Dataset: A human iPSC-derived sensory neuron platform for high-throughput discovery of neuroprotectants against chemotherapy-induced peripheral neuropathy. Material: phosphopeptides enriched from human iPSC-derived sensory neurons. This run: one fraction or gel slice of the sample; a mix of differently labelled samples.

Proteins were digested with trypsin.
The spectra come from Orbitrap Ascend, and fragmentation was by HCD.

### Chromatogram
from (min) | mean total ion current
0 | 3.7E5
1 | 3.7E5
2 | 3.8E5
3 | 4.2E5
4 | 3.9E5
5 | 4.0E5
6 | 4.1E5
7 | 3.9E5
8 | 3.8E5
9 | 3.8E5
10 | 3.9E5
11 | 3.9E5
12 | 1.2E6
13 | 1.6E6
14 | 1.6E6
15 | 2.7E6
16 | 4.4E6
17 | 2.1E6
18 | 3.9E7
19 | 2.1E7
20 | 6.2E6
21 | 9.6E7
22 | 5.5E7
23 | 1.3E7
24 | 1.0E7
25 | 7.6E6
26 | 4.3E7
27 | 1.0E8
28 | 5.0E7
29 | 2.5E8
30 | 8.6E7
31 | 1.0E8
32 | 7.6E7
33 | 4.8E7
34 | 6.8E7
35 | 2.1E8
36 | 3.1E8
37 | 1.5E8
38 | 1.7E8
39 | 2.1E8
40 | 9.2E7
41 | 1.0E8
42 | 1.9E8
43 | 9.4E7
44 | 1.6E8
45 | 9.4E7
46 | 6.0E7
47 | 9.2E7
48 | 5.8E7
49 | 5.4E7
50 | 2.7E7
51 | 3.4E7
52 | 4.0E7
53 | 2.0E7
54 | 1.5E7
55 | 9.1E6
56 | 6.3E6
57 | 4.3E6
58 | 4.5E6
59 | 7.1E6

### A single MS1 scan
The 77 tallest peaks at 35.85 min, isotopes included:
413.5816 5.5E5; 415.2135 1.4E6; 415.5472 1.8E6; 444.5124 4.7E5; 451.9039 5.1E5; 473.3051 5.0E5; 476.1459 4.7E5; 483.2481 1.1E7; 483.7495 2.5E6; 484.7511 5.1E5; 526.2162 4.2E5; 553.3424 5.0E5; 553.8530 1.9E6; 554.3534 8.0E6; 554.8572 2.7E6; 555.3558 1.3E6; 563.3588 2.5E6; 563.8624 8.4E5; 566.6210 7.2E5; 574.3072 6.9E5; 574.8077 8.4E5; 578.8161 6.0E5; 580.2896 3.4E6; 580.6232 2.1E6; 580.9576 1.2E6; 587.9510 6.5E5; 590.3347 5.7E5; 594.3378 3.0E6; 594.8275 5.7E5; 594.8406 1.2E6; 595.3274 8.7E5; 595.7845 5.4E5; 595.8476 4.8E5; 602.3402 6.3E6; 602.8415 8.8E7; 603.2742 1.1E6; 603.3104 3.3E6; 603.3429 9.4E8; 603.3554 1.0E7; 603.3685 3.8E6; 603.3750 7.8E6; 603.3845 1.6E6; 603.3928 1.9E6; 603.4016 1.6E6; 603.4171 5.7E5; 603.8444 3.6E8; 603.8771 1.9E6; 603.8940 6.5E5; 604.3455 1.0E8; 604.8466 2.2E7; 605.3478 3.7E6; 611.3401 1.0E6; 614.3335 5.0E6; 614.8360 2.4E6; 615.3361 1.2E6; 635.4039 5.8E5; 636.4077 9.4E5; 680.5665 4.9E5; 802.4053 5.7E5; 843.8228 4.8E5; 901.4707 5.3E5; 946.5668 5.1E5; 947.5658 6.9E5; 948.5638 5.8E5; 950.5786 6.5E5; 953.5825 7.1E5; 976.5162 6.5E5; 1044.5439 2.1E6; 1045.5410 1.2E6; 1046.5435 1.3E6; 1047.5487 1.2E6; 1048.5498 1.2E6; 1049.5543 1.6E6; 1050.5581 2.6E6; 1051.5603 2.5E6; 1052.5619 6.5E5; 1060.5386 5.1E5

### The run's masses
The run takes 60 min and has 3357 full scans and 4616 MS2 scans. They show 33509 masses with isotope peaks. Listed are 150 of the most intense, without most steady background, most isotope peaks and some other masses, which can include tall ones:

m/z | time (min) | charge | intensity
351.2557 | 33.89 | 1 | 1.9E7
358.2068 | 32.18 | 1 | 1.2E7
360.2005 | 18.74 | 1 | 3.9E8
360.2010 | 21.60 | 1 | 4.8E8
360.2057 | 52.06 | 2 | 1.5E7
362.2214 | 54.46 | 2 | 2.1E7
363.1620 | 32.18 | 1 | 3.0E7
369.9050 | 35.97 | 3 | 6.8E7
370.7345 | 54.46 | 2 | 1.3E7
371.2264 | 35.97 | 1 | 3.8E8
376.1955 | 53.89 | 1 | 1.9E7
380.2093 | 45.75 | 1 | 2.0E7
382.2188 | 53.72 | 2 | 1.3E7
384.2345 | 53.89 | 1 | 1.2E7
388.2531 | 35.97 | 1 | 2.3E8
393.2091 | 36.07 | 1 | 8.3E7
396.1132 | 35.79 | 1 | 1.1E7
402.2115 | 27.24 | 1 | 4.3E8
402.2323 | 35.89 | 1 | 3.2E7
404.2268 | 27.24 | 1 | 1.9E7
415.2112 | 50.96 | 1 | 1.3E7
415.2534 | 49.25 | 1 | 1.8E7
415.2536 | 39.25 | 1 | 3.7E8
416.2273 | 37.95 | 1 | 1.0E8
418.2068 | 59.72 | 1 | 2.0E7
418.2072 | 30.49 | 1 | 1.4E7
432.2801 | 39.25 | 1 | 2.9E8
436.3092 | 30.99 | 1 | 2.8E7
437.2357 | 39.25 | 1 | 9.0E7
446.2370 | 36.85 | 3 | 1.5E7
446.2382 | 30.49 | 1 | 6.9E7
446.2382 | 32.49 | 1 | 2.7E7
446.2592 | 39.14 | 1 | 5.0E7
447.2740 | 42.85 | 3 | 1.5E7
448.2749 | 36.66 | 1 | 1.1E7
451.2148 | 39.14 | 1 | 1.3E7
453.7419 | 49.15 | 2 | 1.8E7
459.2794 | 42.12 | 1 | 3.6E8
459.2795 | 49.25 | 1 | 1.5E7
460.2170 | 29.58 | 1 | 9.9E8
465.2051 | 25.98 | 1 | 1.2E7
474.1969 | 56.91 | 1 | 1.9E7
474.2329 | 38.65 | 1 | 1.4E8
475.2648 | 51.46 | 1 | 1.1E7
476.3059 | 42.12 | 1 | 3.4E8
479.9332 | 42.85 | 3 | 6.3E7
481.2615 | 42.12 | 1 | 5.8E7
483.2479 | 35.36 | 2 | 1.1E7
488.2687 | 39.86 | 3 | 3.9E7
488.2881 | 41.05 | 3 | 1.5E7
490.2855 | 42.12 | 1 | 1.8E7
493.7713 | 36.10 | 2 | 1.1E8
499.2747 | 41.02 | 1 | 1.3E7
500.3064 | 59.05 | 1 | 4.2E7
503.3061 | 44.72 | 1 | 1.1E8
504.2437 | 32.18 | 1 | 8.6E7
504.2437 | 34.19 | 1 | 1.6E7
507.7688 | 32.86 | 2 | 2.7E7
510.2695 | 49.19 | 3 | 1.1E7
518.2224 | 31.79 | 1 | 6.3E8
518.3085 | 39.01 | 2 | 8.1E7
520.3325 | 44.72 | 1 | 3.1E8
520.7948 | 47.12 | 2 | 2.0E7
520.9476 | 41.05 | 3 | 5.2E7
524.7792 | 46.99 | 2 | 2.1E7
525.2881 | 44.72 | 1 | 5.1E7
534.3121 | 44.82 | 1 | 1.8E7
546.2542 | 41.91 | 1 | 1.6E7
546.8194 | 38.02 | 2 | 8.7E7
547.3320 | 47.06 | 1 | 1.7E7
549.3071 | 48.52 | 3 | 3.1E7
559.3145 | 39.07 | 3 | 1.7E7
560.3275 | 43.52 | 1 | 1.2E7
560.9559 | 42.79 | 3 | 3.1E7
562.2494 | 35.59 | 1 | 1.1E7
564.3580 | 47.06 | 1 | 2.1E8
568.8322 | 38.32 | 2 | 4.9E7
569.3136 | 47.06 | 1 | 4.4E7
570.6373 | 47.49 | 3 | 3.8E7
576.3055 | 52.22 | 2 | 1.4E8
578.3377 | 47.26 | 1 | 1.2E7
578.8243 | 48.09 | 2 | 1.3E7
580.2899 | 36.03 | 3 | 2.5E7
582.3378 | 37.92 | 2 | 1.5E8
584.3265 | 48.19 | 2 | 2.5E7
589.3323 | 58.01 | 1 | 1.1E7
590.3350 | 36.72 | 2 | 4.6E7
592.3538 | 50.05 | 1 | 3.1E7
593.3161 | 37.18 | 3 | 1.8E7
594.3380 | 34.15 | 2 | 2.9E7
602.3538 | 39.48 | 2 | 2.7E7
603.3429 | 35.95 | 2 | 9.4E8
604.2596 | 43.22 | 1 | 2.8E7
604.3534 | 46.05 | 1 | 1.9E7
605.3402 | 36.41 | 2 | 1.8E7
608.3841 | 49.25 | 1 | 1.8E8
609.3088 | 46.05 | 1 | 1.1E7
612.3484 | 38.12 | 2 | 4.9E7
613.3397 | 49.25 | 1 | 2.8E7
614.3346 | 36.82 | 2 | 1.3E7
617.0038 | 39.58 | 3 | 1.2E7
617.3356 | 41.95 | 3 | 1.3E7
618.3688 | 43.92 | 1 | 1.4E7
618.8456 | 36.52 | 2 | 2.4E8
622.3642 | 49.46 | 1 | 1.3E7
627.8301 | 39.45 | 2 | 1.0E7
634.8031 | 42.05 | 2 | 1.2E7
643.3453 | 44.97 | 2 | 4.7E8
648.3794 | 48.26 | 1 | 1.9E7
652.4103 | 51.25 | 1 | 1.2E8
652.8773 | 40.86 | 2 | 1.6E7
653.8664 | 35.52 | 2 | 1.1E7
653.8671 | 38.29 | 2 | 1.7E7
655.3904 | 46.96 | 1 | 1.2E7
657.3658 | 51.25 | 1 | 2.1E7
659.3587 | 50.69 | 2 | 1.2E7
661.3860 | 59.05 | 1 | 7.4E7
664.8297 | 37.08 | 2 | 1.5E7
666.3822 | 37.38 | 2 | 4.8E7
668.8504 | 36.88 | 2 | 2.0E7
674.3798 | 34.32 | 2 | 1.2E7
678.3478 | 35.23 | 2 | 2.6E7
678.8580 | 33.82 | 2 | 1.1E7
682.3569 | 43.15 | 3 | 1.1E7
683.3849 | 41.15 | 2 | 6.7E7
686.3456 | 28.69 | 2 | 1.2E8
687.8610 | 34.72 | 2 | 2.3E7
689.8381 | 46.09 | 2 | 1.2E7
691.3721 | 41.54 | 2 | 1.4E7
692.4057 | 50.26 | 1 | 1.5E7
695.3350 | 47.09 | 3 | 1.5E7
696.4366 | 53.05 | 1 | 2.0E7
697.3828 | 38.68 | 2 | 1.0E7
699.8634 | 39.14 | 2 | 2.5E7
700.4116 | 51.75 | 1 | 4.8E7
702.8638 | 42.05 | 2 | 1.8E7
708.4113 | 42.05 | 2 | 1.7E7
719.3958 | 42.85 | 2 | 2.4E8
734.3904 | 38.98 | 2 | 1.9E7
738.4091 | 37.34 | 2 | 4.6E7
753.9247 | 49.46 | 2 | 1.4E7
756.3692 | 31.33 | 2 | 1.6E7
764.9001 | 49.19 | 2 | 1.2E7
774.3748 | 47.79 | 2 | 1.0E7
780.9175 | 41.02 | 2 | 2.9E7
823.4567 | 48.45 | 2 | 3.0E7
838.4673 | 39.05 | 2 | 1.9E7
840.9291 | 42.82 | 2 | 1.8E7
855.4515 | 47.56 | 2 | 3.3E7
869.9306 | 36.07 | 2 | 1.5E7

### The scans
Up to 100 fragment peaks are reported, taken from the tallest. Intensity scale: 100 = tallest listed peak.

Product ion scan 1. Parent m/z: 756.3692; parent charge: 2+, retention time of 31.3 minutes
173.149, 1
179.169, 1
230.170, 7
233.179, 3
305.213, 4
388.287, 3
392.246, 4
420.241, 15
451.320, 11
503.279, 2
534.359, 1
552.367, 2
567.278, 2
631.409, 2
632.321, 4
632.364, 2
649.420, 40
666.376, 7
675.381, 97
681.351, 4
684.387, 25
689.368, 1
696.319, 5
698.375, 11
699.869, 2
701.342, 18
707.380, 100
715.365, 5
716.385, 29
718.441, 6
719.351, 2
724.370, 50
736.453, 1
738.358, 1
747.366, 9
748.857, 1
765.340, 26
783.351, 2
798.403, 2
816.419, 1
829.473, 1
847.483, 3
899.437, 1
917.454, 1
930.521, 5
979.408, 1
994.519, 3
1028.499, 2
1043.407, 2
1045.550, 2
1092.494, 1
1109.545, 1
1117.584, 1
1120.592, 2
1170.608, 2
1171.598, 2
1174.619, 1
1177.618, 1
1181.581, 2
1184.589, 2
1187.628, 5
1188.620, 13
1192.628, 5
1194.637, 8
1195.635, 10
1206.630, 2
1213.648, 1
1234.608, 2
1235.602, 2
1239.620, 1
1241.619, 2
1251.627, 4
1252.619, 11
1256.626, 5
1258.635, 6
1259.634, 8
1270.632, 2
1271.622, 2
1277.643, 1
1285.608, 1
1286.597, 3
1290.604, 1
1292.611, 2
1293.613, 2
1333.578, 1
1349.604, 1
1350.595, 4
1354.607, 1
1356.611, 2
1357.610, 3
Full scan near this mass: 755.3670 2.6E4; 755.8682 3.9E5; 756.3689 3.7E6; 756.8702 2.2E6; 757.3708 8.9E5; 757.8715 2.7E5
Best candidate: [+304.2071]-DM[+15.9949]ES[+79.9663]PTK[+304.2071]
Reliability: very strong
What each peak is: 451.320 [y1] | 552.367 [y2] | 649.420 [y3] | 816.419 [y4] | 1092.494 [y6] | 420.241 [b1] | 567.278 [b2] | 696.319 [b3] | 534.359 [y2-H2O] | 631.409 [y3-H2O] | 718.441 [y4-H3PO4] | 798.403 [y4-H2O] | 847.483 [y5-H3PO4] | 994.519 [y6-H3PO4] | 1028.499 [y6-CH4SO] | 503.279 [b2-CH4SO] | 632.321 [b3-CH4SO] | 765.340 [b4-H3PO4] | 1043.407 [b6-H2O] | 392.246 [a1] | 707.380 [precursor-H3PO4++] | 724.370 [precursor-CH4SO++] | 747.366 [precursor-H2O++] | 305.213 [tag ion]

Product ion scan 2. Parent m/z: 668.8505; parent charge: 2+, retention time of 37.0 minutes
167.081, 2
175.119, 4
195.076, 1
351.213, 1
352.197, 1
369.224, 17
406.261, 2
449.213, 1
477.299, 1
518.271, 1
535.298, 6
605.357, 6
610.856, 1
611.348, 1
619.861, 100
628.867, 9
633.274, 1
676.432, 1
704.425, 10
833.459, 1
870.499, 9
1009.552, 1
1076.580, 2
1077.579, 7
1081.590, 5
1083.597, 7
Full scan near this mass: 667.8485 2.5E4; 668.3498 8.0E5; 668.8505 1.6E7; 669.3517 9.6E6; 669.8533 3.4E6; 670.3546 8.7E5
Best candidate: [+304.2071]-TAQVPS[+79.9663]PPR
Reliability: very strong
What each peak is: 175.119 [y1] | 369.224 [y3] | 633.274 [y5] | 406.261 [b1] | 477.299 [b2] | 605.357 [b3] | 704.425 [b4] | 351.213 [y3-H2O] | 352.197 [y3-NH3] | 535.298 [y5-H3PO4] | 833.459 [y8-H3PO4] | 870.499 [b6-H3PO4] | 676.432 [a4] | 619.861 [precursor-H3PO4++]

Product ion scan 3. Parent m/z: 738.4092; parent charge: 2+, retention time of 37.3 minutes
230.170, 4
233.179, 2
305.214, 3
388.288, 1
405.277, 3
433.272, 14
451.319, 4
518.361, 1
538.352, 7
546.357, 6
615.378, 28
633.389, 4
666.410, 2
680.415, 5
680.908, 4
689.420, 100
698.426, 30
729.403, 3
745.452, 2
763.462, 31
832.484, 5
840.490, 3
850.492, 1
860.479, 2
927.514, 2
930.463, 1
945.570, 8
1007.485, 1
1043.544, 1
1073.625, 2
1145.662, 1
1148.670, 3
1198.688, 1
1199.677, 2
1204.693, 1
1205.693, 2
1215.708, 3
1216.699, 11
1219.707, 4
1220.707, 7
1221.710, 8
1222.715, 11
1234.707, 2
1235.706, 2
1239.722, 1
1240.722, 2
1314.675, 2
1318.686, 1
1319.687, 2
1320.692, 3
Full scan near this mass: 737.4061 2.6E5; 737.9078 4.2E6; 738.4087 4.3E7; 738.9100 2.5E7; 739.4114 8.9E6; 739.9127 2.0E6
Best candidate: [+304.2071]-QLS[+79.9663]PQSK[+304.2071]
Reliability: very strong
What each peak is: 451.319 [y1] | 538.352 [y2] | 666.410 [y3] | 763.462 [y4] | 930.463 [y5] | 1043.544 [y6] | 433.272 [b1] | 546.357 [b2] | 745.452 [y4-H2O] | 832.484 [y5-H3PO4] | 945.570 [y6-H3PO4] | 615.378 [b3-H3PO4] | 840.490 [b5-H3PO4] | 927.514 [b6-H3PO4] | 1007.485 [b6-H2O] | 405.277 [a1] | 518.361 [a2] | 689.420 [precursor-H3PO4++] | 729.403 [precursor-H2O++] | 305.214 [tag ion]

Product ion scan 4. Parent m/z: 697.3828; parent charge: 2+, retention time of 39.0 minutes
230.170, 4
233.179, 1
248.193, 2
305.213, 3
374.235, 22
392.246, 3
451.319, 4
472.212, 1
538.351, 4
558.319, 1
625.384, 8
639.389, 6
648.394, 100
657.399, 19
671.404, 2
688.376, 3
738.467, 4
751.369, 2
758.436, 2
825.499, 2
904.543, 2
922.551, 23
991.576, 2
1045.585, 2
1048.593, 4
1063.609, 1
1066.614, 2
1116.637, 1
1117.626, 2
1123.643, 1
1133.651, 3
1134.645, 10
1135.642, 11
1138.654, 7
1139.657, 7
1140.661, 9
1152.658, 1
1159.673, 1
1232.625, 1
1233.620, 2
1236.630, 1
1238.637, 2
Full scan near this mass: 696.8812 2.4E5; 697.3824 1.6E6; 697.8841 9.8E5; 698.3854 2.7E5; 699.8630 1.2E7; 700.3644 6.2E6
Best candidate: [+304.2071]-S[+79.9663]PSLSSK[+304.2071]
Reliability: very strong
What each peak is: 451.319 [y1] | 538.351 [y2] | 625.384 [y3] | 738.467 [y4] | 825.499 [y5] | 922.551 [y6] | 472.212 [b1] | 904.543 [y6-H2O] | 558.319 [b3-H3PO4] | 671.404 [b4-H3PO4] | 751.369 [b4-H2O] | 758.436 [b5-H3PO4] | 648.394 [precursor-H3PO4++] | 688.376 [precursor-H2O++] | 305.213 [tag ion]

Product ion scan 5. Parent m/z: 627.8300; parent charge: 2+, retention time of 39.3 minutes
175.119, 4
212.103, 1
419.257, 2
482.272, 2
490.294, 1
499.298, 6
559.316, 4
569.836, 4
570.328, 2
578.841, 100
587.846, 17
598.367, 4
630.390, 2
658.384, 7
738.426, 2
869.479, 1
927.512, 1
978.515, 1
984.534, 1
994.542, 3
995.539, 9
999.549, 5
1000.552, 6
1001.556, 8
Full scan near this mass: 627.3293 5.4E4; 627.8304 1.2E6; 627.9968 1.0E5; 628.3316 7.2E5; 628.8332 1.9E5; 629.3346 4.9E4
Best candidate: [+304.2071]-NAS[+79.9663]VPNLR
Reliability: very strong
What each peak is: 175.119 [y1] | 499.298 [y4] | 598.367 [y5] | 419.257 [b1] | 490.294 [b2] | 482.272 [y4-NH3] | 738.426 [y7-H3PO4] | 559.316 [b3-H3PO4] | 658.384 [b4-H3PO4] | 869.479 [b6-H3PO4] | 578.841 [precursor-H3PO4++] | 212.103 [PN internal]

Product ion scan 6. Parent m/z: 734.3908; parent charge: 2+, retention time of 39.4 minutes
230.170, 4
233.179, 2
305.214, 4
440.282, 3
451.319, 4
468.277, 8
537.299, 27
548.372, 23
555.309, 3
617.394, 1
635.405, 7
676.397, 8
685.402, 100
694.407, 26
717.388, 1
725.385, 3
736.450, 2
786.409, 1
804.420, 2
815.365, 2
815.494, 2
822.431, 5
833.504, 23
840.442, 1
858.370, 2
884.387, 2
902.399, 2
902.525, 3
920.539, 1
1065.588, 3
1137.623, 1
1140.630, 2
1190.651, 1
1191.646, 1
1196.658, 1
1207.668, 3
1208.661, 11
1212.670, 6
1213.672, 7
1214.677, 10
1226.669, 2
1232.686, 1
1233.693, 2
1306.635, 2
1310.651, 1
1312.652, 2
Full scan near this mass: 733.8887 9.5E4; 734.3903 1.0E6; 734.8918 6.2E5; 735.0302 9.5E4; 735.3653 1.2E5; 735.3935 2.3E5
Best candidate: [+304.2071]-YS[+79.9663]PTSPK[+304.2071]
Reliability: very strong
What each peak is: 451.319 [y1] | 548.372 [y2] | 635.405 [y3] | 736.450 [y4] | 833.504 [y5] | 468.277 [b1] | 617.394 [y3-H2O] | 815.494 [y5-H2O] | 902.525 [y6-H3PO4] | 537.299 [b2-H3PO4] | 815.365 [b4-H2O] | 822.431 [b5-H3PO4] | 902.399 [b5-H2O] | 440.282 [a1] | 685.402 [precursor-H3PO4++] | 725.385 [precursor-H2O++] | 305.214 [tag ion]

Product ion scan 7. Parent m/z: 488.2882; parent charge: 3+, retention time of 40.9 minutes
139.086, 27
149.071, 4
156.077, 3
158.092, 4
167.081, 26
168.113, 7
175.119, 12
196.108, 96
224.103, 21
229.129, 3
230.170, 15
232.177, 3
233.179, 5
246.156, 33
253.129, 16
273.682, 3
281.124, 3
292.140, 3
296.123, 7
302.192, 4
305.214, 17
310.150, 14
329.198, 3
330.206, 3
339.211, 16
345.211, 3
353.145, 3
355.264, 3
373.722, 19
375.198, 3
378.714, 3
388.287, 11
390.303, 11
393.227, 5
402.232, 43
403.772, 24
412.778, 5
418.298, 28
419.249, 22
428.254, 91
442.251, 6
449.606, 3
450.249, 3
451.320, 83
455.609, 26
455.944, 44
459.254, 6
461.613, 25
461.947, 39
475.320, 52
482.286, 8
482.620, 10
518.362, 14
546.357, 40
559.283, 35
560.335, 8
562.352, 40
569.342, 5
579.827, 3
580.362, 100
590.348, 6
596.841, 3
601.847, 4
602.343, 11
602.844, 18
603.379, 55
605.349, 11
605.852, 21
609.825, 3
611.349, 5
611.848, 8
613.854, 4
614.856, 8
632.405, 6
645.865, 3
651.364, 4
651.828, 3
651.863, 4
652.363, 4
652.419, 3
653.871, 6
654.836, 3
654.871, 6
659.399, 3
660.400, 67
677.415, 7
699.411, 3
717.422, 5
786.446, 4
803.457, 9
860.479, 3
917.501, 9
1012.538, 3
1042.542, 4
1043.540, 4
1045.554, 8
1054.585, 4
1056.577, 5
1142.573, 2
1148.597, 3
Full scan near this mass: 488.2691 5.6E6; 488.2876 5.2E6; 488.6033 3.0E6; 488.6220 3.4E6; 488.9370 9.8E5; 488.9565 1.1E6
Best candidate: [+304.2071]-LGAGGGS[-18.0106]PEK[+304.2071]
Reliability: strong
What each peak is: 451.320 [y1] | 580.362 [y2] | 677.415 [y3] | 339.211 [y3++] | 373.722 [y4++] | 803.457 [y5] | 402.232 [y5++] | 860.479 [y6] | 917.501 [y7] | 459.254 [y7++] | 1045.554 [y9] | 418.298 [b1] | 475.320 [b2] | 546.357 [b3] | 603.379 [b4] | 660.400 [b5] | 717.422 [b6] | 786.446 [b7] | 1012.538 [b9] | 562.352 [y2-H2O] | 659.399 [y3-H2O] | 330.206 [y3-H2O++] | 393.227 [y5-H2O++] | 450.249 [y7-H2O++] | 699.411 [b6-H2O] | 390.303 [a1] | 518.362 [a3] | 632.405 [a5] | 482.286 [precursor-H2O+++] | 139.086 [S[-18.0106]P-CO internal] | 149.071 [S[-18.0106]P-H2O internal] | 167.081 [S[-18.0106]P internal] | 224.103 [GS[-18.0106]P internal] | 281.124 [GGS[-18.0106]P internal] | 296.123 [S[-18.0106]PE internal] | 353.145 [GS[-18.0106]PE internal] | 305.214 [tag ion] | 482.620 [precursor-H2O+++ 13C]

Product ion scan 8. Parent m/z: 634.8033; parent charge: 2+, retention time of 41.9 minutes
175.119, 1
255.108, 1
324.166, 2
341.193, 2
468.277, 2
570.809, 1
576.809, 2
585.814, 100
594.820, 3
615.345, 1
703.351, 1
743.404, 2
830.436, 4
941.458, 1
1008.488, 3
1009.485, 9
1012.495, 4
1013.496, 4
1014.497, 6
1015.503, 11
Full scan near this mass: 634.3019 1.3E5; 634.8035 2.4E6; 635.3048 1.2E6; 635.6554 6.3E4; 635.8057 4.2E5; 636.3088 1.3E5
Best candidate: [+304.2071]-YFQSPS[+79.9663]R
Reliability: strong
Other candidates: [+304.2071]-YFQS[+79.9663]PSR, very weak
Too few site-determining ions to place the modification firmly.
What each peak is (first sequence): 175.119 [y1] | 468.277 [b1] | 615.345 [b2] | 743.404 [b3] | 830.436 [b4] | 341.193 [y3-H3PO4] | 703.351 [y6-H3PO4] | 585.814 [precursor-H3PO4++]

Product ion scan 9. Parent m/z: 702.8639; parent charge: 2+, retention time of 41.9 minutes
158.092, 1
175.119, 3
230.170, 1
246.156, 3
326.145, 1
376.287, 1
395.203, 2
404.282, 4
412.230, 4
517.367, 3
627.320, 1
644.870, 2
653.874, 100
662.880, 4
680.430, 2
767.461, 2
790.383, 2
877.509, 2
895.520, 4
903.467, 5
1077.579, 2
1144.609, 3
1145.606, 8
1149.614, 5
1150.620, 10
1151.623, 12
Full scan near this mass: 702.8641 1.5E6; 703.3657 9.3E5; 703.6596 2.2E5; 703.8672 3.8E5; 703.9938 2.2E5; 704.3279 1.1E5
Best candidate: [+304.2071]-VIYSQPS[+79.9663]AR
Reliability: very strong
What each peak is: 175.119 [y1] | 246.156 [y2] | 404.282 [b1] | 517.367 [b2] | 680.430 [b3] | 767.461 [b4] | 895.520 [b5] | 158.092 [y1-NH3] | 412.230 [y4-H3PO4] | 627.320 [y6-H3PO4] | 790.383 [y7-H3PO4] | 903.467 [y8-H3PO4] | 877.509 [b5-H2O] | 376.287 [a1] | 653.874 [precursor-H3PO4++]

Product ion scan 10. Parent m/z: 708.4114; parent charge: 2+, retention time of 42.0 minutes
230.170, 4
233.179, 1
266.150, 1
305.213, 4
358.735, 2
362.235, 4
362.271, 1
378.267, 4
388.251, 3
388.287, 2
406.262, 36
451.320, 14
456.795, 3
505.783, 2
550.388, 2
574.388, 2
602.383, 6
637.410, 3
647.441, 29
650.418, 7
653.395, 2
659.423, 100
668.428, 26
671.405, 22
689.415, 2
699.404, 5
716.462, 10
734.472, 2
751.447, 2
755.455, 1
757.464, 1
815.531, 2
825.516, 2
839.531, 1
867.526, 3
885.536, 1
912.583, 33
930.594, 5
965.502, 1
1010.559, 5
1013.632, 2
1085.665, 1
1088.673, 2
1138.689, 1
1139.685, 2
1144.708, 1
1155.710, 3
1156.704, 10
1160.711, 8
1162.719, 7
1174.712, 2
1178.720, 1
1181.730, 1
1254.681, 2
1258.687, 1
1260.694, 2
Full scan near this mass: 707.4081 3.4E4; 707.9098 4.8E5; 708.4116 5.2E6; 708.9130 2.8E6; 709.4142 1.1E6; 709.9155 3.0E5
Best candidate: [+304.2071]-TPVS[+79.9663]PVK[+304.2071]
Reliability: very strong
What each peak is: 451.320 [y1] | 550.388 [y2] | 647.441 [y3] | 1010.559 [y6] | 505.783 [y6++] | 406.262 [b1] | 602.383 [b3] | 965.502 [b6] | 716.462 [y4-H3PO4] | 358.735 [y4-H3PO4++] | 815.531 [y5-H3PO4] | 912.583 [y6-H3PO4] | 456.795 [y6-H3PO4++] | 671.405 [b4-H3PO4] | 867.526 [b6-H3PO4] | 378.267 [a1] | 574.388 [a3] | 659.423 [precursor-H3PO4++] | 699.404 [precursor-H2O++] | 305.213 [tag ion]

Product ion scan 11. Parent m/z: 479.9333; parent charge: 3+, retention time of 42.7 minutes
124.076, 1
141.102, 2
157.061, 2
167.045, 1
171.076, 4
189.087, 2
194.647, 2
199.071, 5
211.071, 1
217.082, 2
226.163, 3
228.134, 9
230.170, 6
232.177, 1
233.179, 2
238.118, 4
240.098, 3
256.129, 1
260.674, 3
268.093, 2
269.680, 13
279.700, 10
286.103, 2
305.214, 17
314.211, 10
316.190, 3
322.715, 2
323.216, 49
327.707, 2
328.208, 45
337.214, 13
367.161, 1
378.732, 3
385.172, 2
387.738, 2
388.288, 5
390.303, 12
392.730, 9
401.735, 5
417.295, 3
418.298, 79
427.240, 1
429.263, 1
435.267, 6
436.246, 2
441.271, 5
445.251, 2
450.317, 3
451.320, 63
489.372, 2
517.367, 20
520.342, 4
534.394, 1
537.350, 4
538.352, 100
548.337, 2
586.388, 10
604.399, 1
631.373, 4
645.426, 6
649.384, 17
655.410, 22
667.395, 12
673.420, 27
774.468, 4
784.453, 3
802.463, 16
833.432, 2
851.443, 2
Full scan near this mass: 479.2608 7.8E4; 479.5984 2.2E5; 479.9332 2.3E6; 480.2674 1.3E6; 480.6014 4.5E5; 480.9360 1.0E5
Best candidate: [+304.2071]-LVSS[+79.9663]ESK[+304.2071]
Reliability: strong
Other candidates: [+304.2071]-LVS[+79.9663]SESK[+304.2071], very weak
Too few site-determining ions to place the modification firmly.
What each peak is (first sequence): 451.320 [y1] | 226.163 [y1++] | 538.352 [y2] | 269.680 [y2++] | 667.395 [y3] | 418.298 [b1] | 517.367 [b2] | 604.399 [b3] | 520.342 [y2-H2O] | 260.674 [y2-H2O++] | 649.384 [y3-H2O] | 586.388 [b3-H2O] | 673.420 [b4-H3PO4] | 802.463 [b5-H3PO4] | 390.303 [a1] | 489.372 [a2] | 189.087 [ES-CO internal] | 199.071 [ES-H2O internal] | 217.082 [ES internal] | 305.214 [tag ion]

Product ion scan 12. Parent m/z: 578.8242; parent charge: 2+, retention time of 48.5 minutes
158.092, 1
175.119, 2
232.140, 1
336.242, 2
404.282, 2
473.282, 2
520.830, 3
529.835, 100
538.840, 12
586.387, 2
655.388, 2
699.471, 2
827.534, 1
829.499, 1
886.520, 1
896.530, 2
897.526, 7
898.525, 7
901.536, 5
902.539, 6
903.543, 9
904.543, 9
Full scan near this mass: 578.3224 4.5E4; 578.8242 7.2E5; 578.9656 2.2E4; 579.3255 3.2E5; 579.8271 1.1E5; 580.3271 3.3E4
Best candidate: [+304.2071]-VLS[+79.9663]LQGR
Reliability: very strong
What each peak is: 175.119 [y1] | 232.140 [y2] | 473.282 [y4] | 404.282 [b1] | 158.092 [y1-NH3] | 655.388 [y6-H3PO4] | 586.387 [b3-H3PO4] | 699.471 [b4-H3PO4] | 827.534 [b5-H3PO4] | 529.835 [precursor-H3PO4++]

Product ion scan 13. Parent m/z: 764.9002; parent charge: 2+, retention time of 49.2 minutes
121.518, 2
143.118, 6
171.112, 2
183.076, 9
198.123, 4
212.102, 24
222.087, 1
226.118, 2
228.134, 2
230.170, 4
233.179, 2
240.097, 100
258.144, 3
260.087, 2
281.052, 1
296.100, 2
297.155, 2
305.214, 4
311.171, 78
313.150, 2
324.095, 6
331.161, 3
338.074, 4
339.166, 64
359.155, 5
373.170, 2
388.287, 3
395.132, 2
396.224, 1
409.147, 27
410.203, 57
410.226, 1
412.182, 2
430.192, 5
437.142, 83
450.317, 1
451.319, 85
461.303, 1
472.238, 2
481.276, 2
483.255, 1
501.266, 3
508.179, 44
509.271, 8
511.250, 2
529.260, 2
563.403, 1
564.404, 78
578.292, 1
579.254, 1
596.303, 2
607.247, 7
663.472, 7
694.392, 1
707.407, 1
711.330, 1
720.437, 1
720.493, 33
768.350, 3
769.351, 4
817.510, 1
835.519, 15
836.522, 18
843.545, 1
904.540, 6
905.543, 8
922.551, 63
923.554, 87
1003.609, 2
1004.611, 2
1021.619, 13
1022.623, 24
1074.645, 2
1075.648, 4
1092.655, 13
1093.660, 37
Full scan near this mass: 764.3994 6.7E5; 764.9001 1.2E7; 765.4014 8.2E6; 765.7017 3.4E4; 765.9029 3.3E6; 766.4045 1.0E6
Best candidate: [+42.0106]-AS[+79.9663]GVAVSDGVIK[+304.2071]
Reliability: very strong
What each peak is: 451.319 [y1] | 564.404 [y2] | 663.472 [y3] | 720.493 [y4] | 835.519 [y5] | 922.551 [y6] | 1021.619 [y7] | 1092.655 [y8] | 281.052 [b2] | 338.074 [b3] | 437.142 [b4] | 508.179 [b5] | 607.247 [b6] | 817.510 [y5-H2O] | 904.540 [y6-H2O] | 1003.609 [y7-H2O] | 1074.645 [y8-H2O] | 183.076 [b2-H3PO4] | 240.097 [b3-H3PO4] | 339.166 [b4-H3PO4] | 410.203 [b5-H3PO4] | 509.271 [b6-H3PO4] | 596.303 [b7-H3PO4] | 711.330 [b8-H3PO4] | 768.350 [b9-H3PO4] | 409.147 [a4] | 579.254 [a6] | 143.118 [VA-CO internal] | 171.112 [VA internal] | 228.134 [GVA internal] | 258.144 [AVS internal] | 260.087 [SDG internal] | 324.095 [S[+79.9663]GV internal] | 359.155 [VSDG internal] | 373.170 [AVSD internal] | 395.132 [S[+79.9663]GVA internal] | 305.214 [tag ion] | 1004.611 [y7-H2O 13C]

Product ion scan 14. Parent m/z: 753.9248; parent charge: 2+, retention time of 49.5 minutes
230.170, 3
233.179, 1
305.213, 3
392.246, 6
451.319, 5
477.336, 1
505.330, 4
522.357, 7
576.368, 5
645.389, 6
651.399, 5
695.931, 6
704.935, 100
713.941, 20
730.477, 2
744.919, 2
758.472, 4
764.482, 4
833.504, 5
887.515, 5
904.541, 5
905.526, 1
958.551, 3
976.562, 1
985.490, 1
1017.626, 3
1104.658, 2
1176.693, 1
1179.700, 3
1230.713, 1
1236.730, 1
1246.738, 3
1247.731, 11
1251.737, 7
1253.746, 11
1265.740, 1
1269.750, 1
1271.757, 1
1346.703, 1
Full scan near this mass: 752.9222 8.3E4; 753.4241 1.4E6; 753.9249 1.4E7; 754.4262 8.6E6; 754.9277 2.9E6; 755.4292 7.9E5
Best candidate: [+304.2071]-SLAS[+79.9663]IEAK[+304.2071]
Reliability: very strong
What each peak is: 451.319 [y1] | 522.357 [y2] | 651.399 [y3] | 764.482 [y4] | 392.246 [b1] | 505.330 [b2] | 576.368 [b3] | 985.490 [b6] | 833.504 [y5-H3PO4] | 904.541 [y6-H3PO4] | 1017.626 [y7-H3PO4] | 645.389 [b4-H3PO4] | 758.472 [b5-H3PO4] | 887.515 [b6-H3PO4] | 958.551 [b7-H3PO4] | 477.336 [a2] | 704.935 [precursor-H3PO4++] | 744.919 [precursor-H2O++] | 305.213 [tag ion]

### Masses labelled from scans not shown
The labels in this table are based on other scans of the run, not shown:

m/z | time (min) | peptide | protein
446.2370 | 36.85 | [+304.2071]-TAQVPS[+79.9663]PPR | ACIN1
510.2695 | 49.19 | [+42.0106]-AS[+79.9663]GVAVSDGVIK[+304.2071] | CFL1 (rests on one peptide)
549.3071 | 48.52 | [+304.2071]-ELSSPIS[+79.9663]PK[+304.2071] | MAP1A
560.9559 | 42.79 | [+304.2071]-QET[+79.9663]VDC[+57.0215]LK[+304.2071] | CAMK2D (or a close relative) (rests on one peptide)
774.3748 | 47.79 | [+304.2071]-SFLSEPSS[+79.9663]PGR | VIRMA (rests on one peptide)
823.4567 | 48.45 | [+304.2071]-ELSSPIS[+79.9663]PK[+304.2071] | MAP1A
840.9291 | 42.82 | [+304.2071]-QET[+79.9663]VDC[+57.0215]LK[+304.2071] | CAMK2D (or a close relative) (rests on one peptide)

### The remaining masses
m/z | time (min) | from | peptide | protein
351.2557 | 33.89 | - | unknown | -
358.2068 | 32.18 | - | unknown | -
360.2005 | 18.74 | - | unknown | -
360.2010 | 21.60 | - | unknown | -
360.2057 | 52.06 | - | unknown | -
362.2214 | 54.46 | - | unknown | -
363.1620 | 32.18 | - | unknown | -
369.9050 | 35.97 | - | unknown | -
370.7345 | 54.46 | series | likely a PEG-type polymer or detergent, one of a series with steps of C2H4O | -
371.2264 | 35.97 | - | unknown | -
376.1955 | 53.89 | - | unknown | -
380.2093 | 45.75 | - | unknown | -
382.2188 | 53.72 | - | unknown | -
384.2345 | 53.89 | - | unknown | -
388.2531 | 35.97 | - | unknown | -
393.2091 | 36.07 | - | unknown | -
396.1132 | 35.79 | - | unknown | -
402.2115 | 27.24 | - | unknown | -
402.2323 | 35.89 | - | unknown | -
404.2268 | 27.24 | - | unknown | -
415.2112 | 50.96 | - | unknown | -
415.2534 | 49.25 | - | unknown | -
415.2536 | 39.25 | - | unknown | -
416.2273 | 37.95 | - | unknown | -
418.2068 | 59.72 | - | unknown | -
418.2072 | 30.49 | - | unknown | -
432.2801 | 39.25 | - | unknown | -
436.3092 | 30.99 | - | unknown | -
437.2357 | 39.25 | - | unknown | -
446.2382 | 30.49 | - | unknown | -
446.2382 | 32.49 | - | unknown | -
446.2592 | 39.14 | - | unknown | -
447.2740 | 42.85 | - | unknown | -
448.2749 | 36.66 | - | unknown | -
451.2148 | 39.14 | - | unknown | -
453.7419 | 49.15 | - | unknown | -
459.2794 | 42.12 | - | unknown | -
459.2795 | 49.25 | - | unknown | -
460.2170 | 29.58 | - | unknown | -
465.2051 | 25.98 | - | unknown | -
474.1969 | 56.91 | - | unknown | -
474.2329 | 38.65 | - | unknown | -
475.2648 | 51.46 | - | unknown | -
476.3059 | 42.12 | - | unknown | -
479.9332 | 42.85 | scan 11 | [+304.2071]-LVSS[+79.9663]ESK[+304.2071] (site uncertain) | WFS1
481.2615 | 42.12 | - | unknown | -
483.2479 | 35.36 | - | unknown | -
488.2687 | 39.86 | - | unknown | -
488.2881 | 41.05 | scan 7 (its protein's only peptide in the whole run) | [+304.2071]-LGAGGGS[-18.0106]PEK[+304.2071] | STUB1 (rests on one peptide)
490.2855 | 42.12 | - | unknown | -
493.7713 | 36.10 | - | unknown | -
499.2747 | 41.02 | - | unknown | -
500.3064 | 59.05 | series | likely a PEG-type polymer or detergent, one of a series with steps of C2H4O | -
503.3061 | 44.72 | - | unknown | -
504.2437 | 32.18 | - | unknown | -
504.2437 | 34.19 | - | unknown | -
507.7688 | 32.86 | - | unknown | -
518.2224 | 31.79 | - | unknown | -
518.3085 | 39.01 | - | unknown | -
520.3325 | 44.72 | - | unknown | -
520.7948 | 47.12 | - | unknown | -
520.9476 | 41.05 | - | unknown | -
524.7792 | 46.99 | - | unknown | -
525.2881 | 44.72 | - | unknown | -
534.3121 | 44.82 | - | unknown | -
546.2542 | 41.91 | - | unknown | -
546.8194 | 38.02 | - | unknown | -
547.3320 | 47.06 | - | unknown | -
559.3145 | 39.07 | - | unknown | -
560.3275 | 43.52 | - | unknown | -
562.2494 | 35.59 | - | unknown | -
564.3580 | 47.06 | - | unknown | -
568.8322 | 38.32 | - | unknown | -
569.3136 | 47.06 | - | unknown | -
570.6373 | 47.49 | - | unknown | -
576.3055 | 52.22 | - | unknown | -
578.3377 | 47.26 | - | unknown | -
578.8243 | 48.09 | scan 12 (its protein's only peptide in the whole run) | [+304.2071]-VLS[+79.9663]LQGR | MINDY1 (rests on one peptide)
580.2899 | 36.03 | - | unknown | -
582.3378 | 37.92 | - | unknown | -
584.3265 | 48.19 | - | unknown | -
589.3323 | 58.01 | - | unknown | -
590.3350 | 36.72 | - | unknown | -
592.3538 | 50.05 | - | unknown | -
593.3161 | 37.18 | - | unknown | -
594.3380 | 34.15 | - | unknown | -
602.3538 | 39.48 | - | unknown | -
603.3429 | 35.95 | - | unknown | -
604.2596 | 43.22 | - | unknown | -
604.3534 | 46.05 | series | likely a PEG-type polymer or detergent, one of a series with steps of C2H4O | -
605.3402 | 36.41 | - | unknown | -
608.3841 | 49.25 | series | likely a PEG-type polymer or detergent, one of a series with steps of C2H4O | -
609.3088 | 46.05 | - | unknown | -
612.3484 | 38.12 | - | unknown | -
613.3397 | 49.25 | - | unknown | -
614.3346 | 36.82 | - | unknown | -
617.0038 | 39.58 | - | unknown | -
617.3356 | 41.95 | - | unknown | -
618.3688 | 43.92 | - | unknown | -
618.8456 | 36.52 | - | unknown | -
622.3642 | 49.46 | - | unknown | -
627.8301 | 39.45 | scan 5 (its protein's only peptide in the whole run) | [+304.2071]-NAS[+79.9663]VPNLR | MTFR1L (rests on one peptide)
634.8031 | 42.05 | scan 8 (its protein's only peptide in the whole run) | [+304.2071]-YFQSPS[+79.9663]R (site uncertain) | SRSF7 (rests on one peptide)
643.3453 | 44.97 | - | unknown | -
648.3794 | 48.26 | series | likely a PEG-type polymer or detergent, one of a series with steps of C2H4O | -
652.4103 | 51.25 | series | likely a PEG-type polymer or detergent, one of a series with steps of C2H4O | -
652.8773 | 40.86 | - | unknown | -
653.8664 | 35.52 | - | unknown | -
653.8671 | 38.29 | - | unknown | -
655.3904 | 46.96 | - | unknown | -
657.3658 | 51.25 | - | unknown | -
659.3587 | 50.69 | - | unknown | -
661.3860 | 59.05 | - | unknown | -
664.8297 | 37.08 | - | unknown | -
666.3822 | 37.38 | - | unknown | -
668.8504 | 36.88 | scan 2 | [+304.2071]-TAQVPS[+79.9663]PPR | ACIN1
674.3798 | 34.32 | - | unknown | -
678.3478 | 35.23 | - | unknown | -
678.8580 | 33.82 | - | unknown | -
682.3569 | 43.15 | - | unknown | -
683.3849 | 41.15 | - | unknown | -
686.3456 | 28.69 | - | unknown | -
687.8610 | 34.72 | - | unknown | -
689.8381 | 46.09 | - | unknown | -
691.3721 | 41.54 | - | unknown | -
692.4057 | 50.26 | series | likely a PEG-type polymer or detergent, one of a series with steps of C2H4O | -
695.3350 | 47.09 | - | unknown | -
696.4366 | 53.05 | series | likely a PEG-type polymer or detergent, one of a series with steps of C2H4O | -
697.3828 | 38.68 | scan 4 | [+304.2071]-S[+79.9663]PSLSSK[+304.2071] | SRRM1 (or a close relative)
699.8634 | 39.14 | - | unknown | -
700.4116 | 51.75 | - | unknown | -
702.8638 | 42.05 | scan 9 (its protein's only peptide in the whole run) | [+304.2071]-VIYSQPS[+79.9663]AR | F11R (rests on one peptide)
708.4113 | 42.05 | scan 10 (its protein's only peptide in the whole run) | [+304.2071]-TPVS[+79.9663]PVK[+304.2071] | RPS6KB1 (or a close relative) (rests on one peptide)
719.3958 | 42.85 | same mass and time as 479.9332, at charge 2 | [+304.2071]-LVSS[+79.9663]ESK[+304.2071] (site uncertain) | WFS1
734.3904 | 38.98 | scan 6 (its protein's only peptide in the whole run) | [+304.2071]-YS[+79.9663]PTSPK[+304.2071] | POLR2A (rests on one peptide)
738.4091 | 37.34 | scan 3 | [+304.2071]-QLS[+79.9663]PQSK[+304.2071] | ZC3H18
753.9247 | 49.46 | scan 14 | [+304.2071]-SLAS[+79.9663]IEAK[+304.2071] | ITPRID2
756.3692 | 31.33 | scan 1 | [+304.2071]-DM[+15.9949]ES[+79.9663]PTK[+304.2071] | MAP4
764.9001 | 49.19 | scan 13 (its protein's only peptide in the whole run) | [+42.0106]-AS[+79.9663]GVAVSDGVIK[+304.2071] | CFL1 (rests on one peptide)
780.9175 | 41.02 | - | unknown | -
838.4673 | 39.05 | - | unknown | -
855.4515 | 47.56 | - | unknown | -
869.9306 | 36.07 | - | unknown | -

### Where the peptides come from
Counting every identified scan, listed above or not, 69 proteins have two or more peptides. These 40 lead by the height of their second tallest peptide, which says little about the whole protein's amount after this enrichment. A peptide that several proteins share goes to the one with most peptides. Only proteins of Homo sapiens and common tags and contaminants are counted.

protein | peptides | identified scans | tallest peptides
Zinc finger CCCH domain-containing protein 18 (ZC3H18, Q86VM9) | 2 | 27 | 4.6E7 1.2E7
Thyroid hormone receptor-associated protein 3 (THRAP3, Q9Y2W1) | 3 | 6 | 5.9E6 5.9E6 0
Wolframin (WFS1, O76024) | 2 | 29 | 6.3E7 5.7E6
Supervillin (SVIL, O95425) | 3 | 4 | 5.0E6 2.8E6 1.2E6
RNA-binding protein 14 (RBM14, Q96PK6) | 2 | 7 | 7.9E6 2.4E6
Serine/arginine repetitive matrix protein 2 (SRRM2, Q9UQ35) | 21 | 37 | 2.7E6 2.3E6 2.1E6
Heat shock protein HSP 90-beta (HSP90AB1, P08238) (or a close relative) | 2 | 3 | 4.0E6 2.2E6
Plectin (PLEC, Q15149) | 3 | 7 | 7.8E6 2.1E6 2.3E5
Microtubule-associated protein 1B (MAP1B, P46821) | 9 | 22 | 2.1E6 1.9E6 1.6E6
Splicing regulator ARVCF (ARVCF, O00192) | 2 | 2 | 4.6E6 1.5E6
Serine/arginine repetitive matrix protein 1 (SRRM1, Q8IYB3) | 7 | 13 | 1.0E7 1.3E6 9.6E5
Serine/arginine-rich splicing factor 9 (SRSF9, Q13242) | 2 | 6 | 3.7E6 1.3E6
Heat shock protein HSP 90-alpha (HSP90AA1, P07900) | 2 | 31 | 7.9E6 1.2E6
RNA-binding motif protein, X chromosome (RBMX, P38159) | 4 | 14 | 3.7E6 1.2E6 5.6E5
Vimentin (VIM, P08670) | 8 | 17 | 5.2E6 1.1E6 1.4E5
Deubiquitinating protein VCPIP1 (VCPIP1, Q96JH7) | 2 | 3 | 1.8E6 1.1E6
Glial fibrillary acidic protein (GFAP, P14136) | 7 | 10 | 1.0E6 8.8E5 2.5E5
Myristoylated alanine-rich C-kinase substrate (MARCKS, P29966) | 4 | 8 | 2.5E6 7.9E5 7.0E5
Bcl-2-associated transcription factor 1 (BCLAF1, Q9NYF8) | 4 | 4 | 8.1E5 7.4E5 1.1E5
TP53-binding protein 1 (TP53BP1, Q12888) | 2 | 3 | 1.0E6 6.6E5
Protein scribble homolog (SCRIB, Q14160) | 3 | 5 | 2.3E6 6.3E5 1.8E5
Transcription intermediary factor 1-beta (TRIM28, Q13263) | 2 | 3 | 6.4E5 5.6E5
Transforming acidic coiled-coil-containing protein 2 (TACC2, O95359) | 2 | 2 | 1.6E6 5.4E5
Catenin delta-1 (CTNND1, O60716) | 2 | 4 | 5.5E5 5.0E5
Serine/threonine-protein kinase PRP4 homolog (PRP4K, Q13523) | 2 | 4 | 8.3E5 4.8E5
Microtubule-associated protein 2 (MAP2, P11137) | 5 | 7 | 2.5E6 4.0E5 0
Dihydropyrimidinase-related protein 3 (DPYSL3, Q14195) | 3 | 4 | 5.3E5 3.4E5 0
Eukaryotic translation initiation factor 4B (EIF4B, P23588) | 2 | 2 | 2.7E6 3.3E5
Pleckstrin homology domain-containing family G member 3 (PLEKHG3, A1L390) | 2 | 2 | 1.8E6 3.2E5
Catenin delta-2 (CTNND2, Q9UQB3) | 5 | 7 | 5.9E5 3.1E5 2.7E5
Serine/threonine-protein kinase DCLK2 (DCLK2, Q8N568) | 2 | 2 | 7.2E5 2.9E5
Paralemmin-1 (PALM, O75781) | 2 | 2 | 4.8E5 2.8E5
Apoptotic chromatin condensation inducer in the nucleus (ACIN1, Q9UKV3) | 3 | 12 | 2.0E7 2.7E5 4.0E4
MARCKS-related protein (MARCKSL1, P49006) | 2 | 2 | 1.2E6 2.6E5
Microtubule-associated protein 1A (MAP1A, P78559) | 2 | 8 | 3.1E7 2.5E5
Dystonin (DST, Q03001) | 2 | 2 | 7.2E5 2.3E5
Chromosome alignment-maintaining phosphoprotein 1 (CHAMP1, Q96JM3) | 2 | 3 | 1.3E6 2.1E5
Microtubule-associated protein 4 (MAP4, P27816) | 2 | 8 | 1.6E7 2.0E5
Splicing factor 3B subunit 1 (SF3B1, O75533) | 2 | 5 | 1.3E6 2.0E5
Neuroblast differentiation-associated protein AHNAK (AHNAK, Q09666) | 4 | 4 | 2.1E5 2.0E5 1.3E5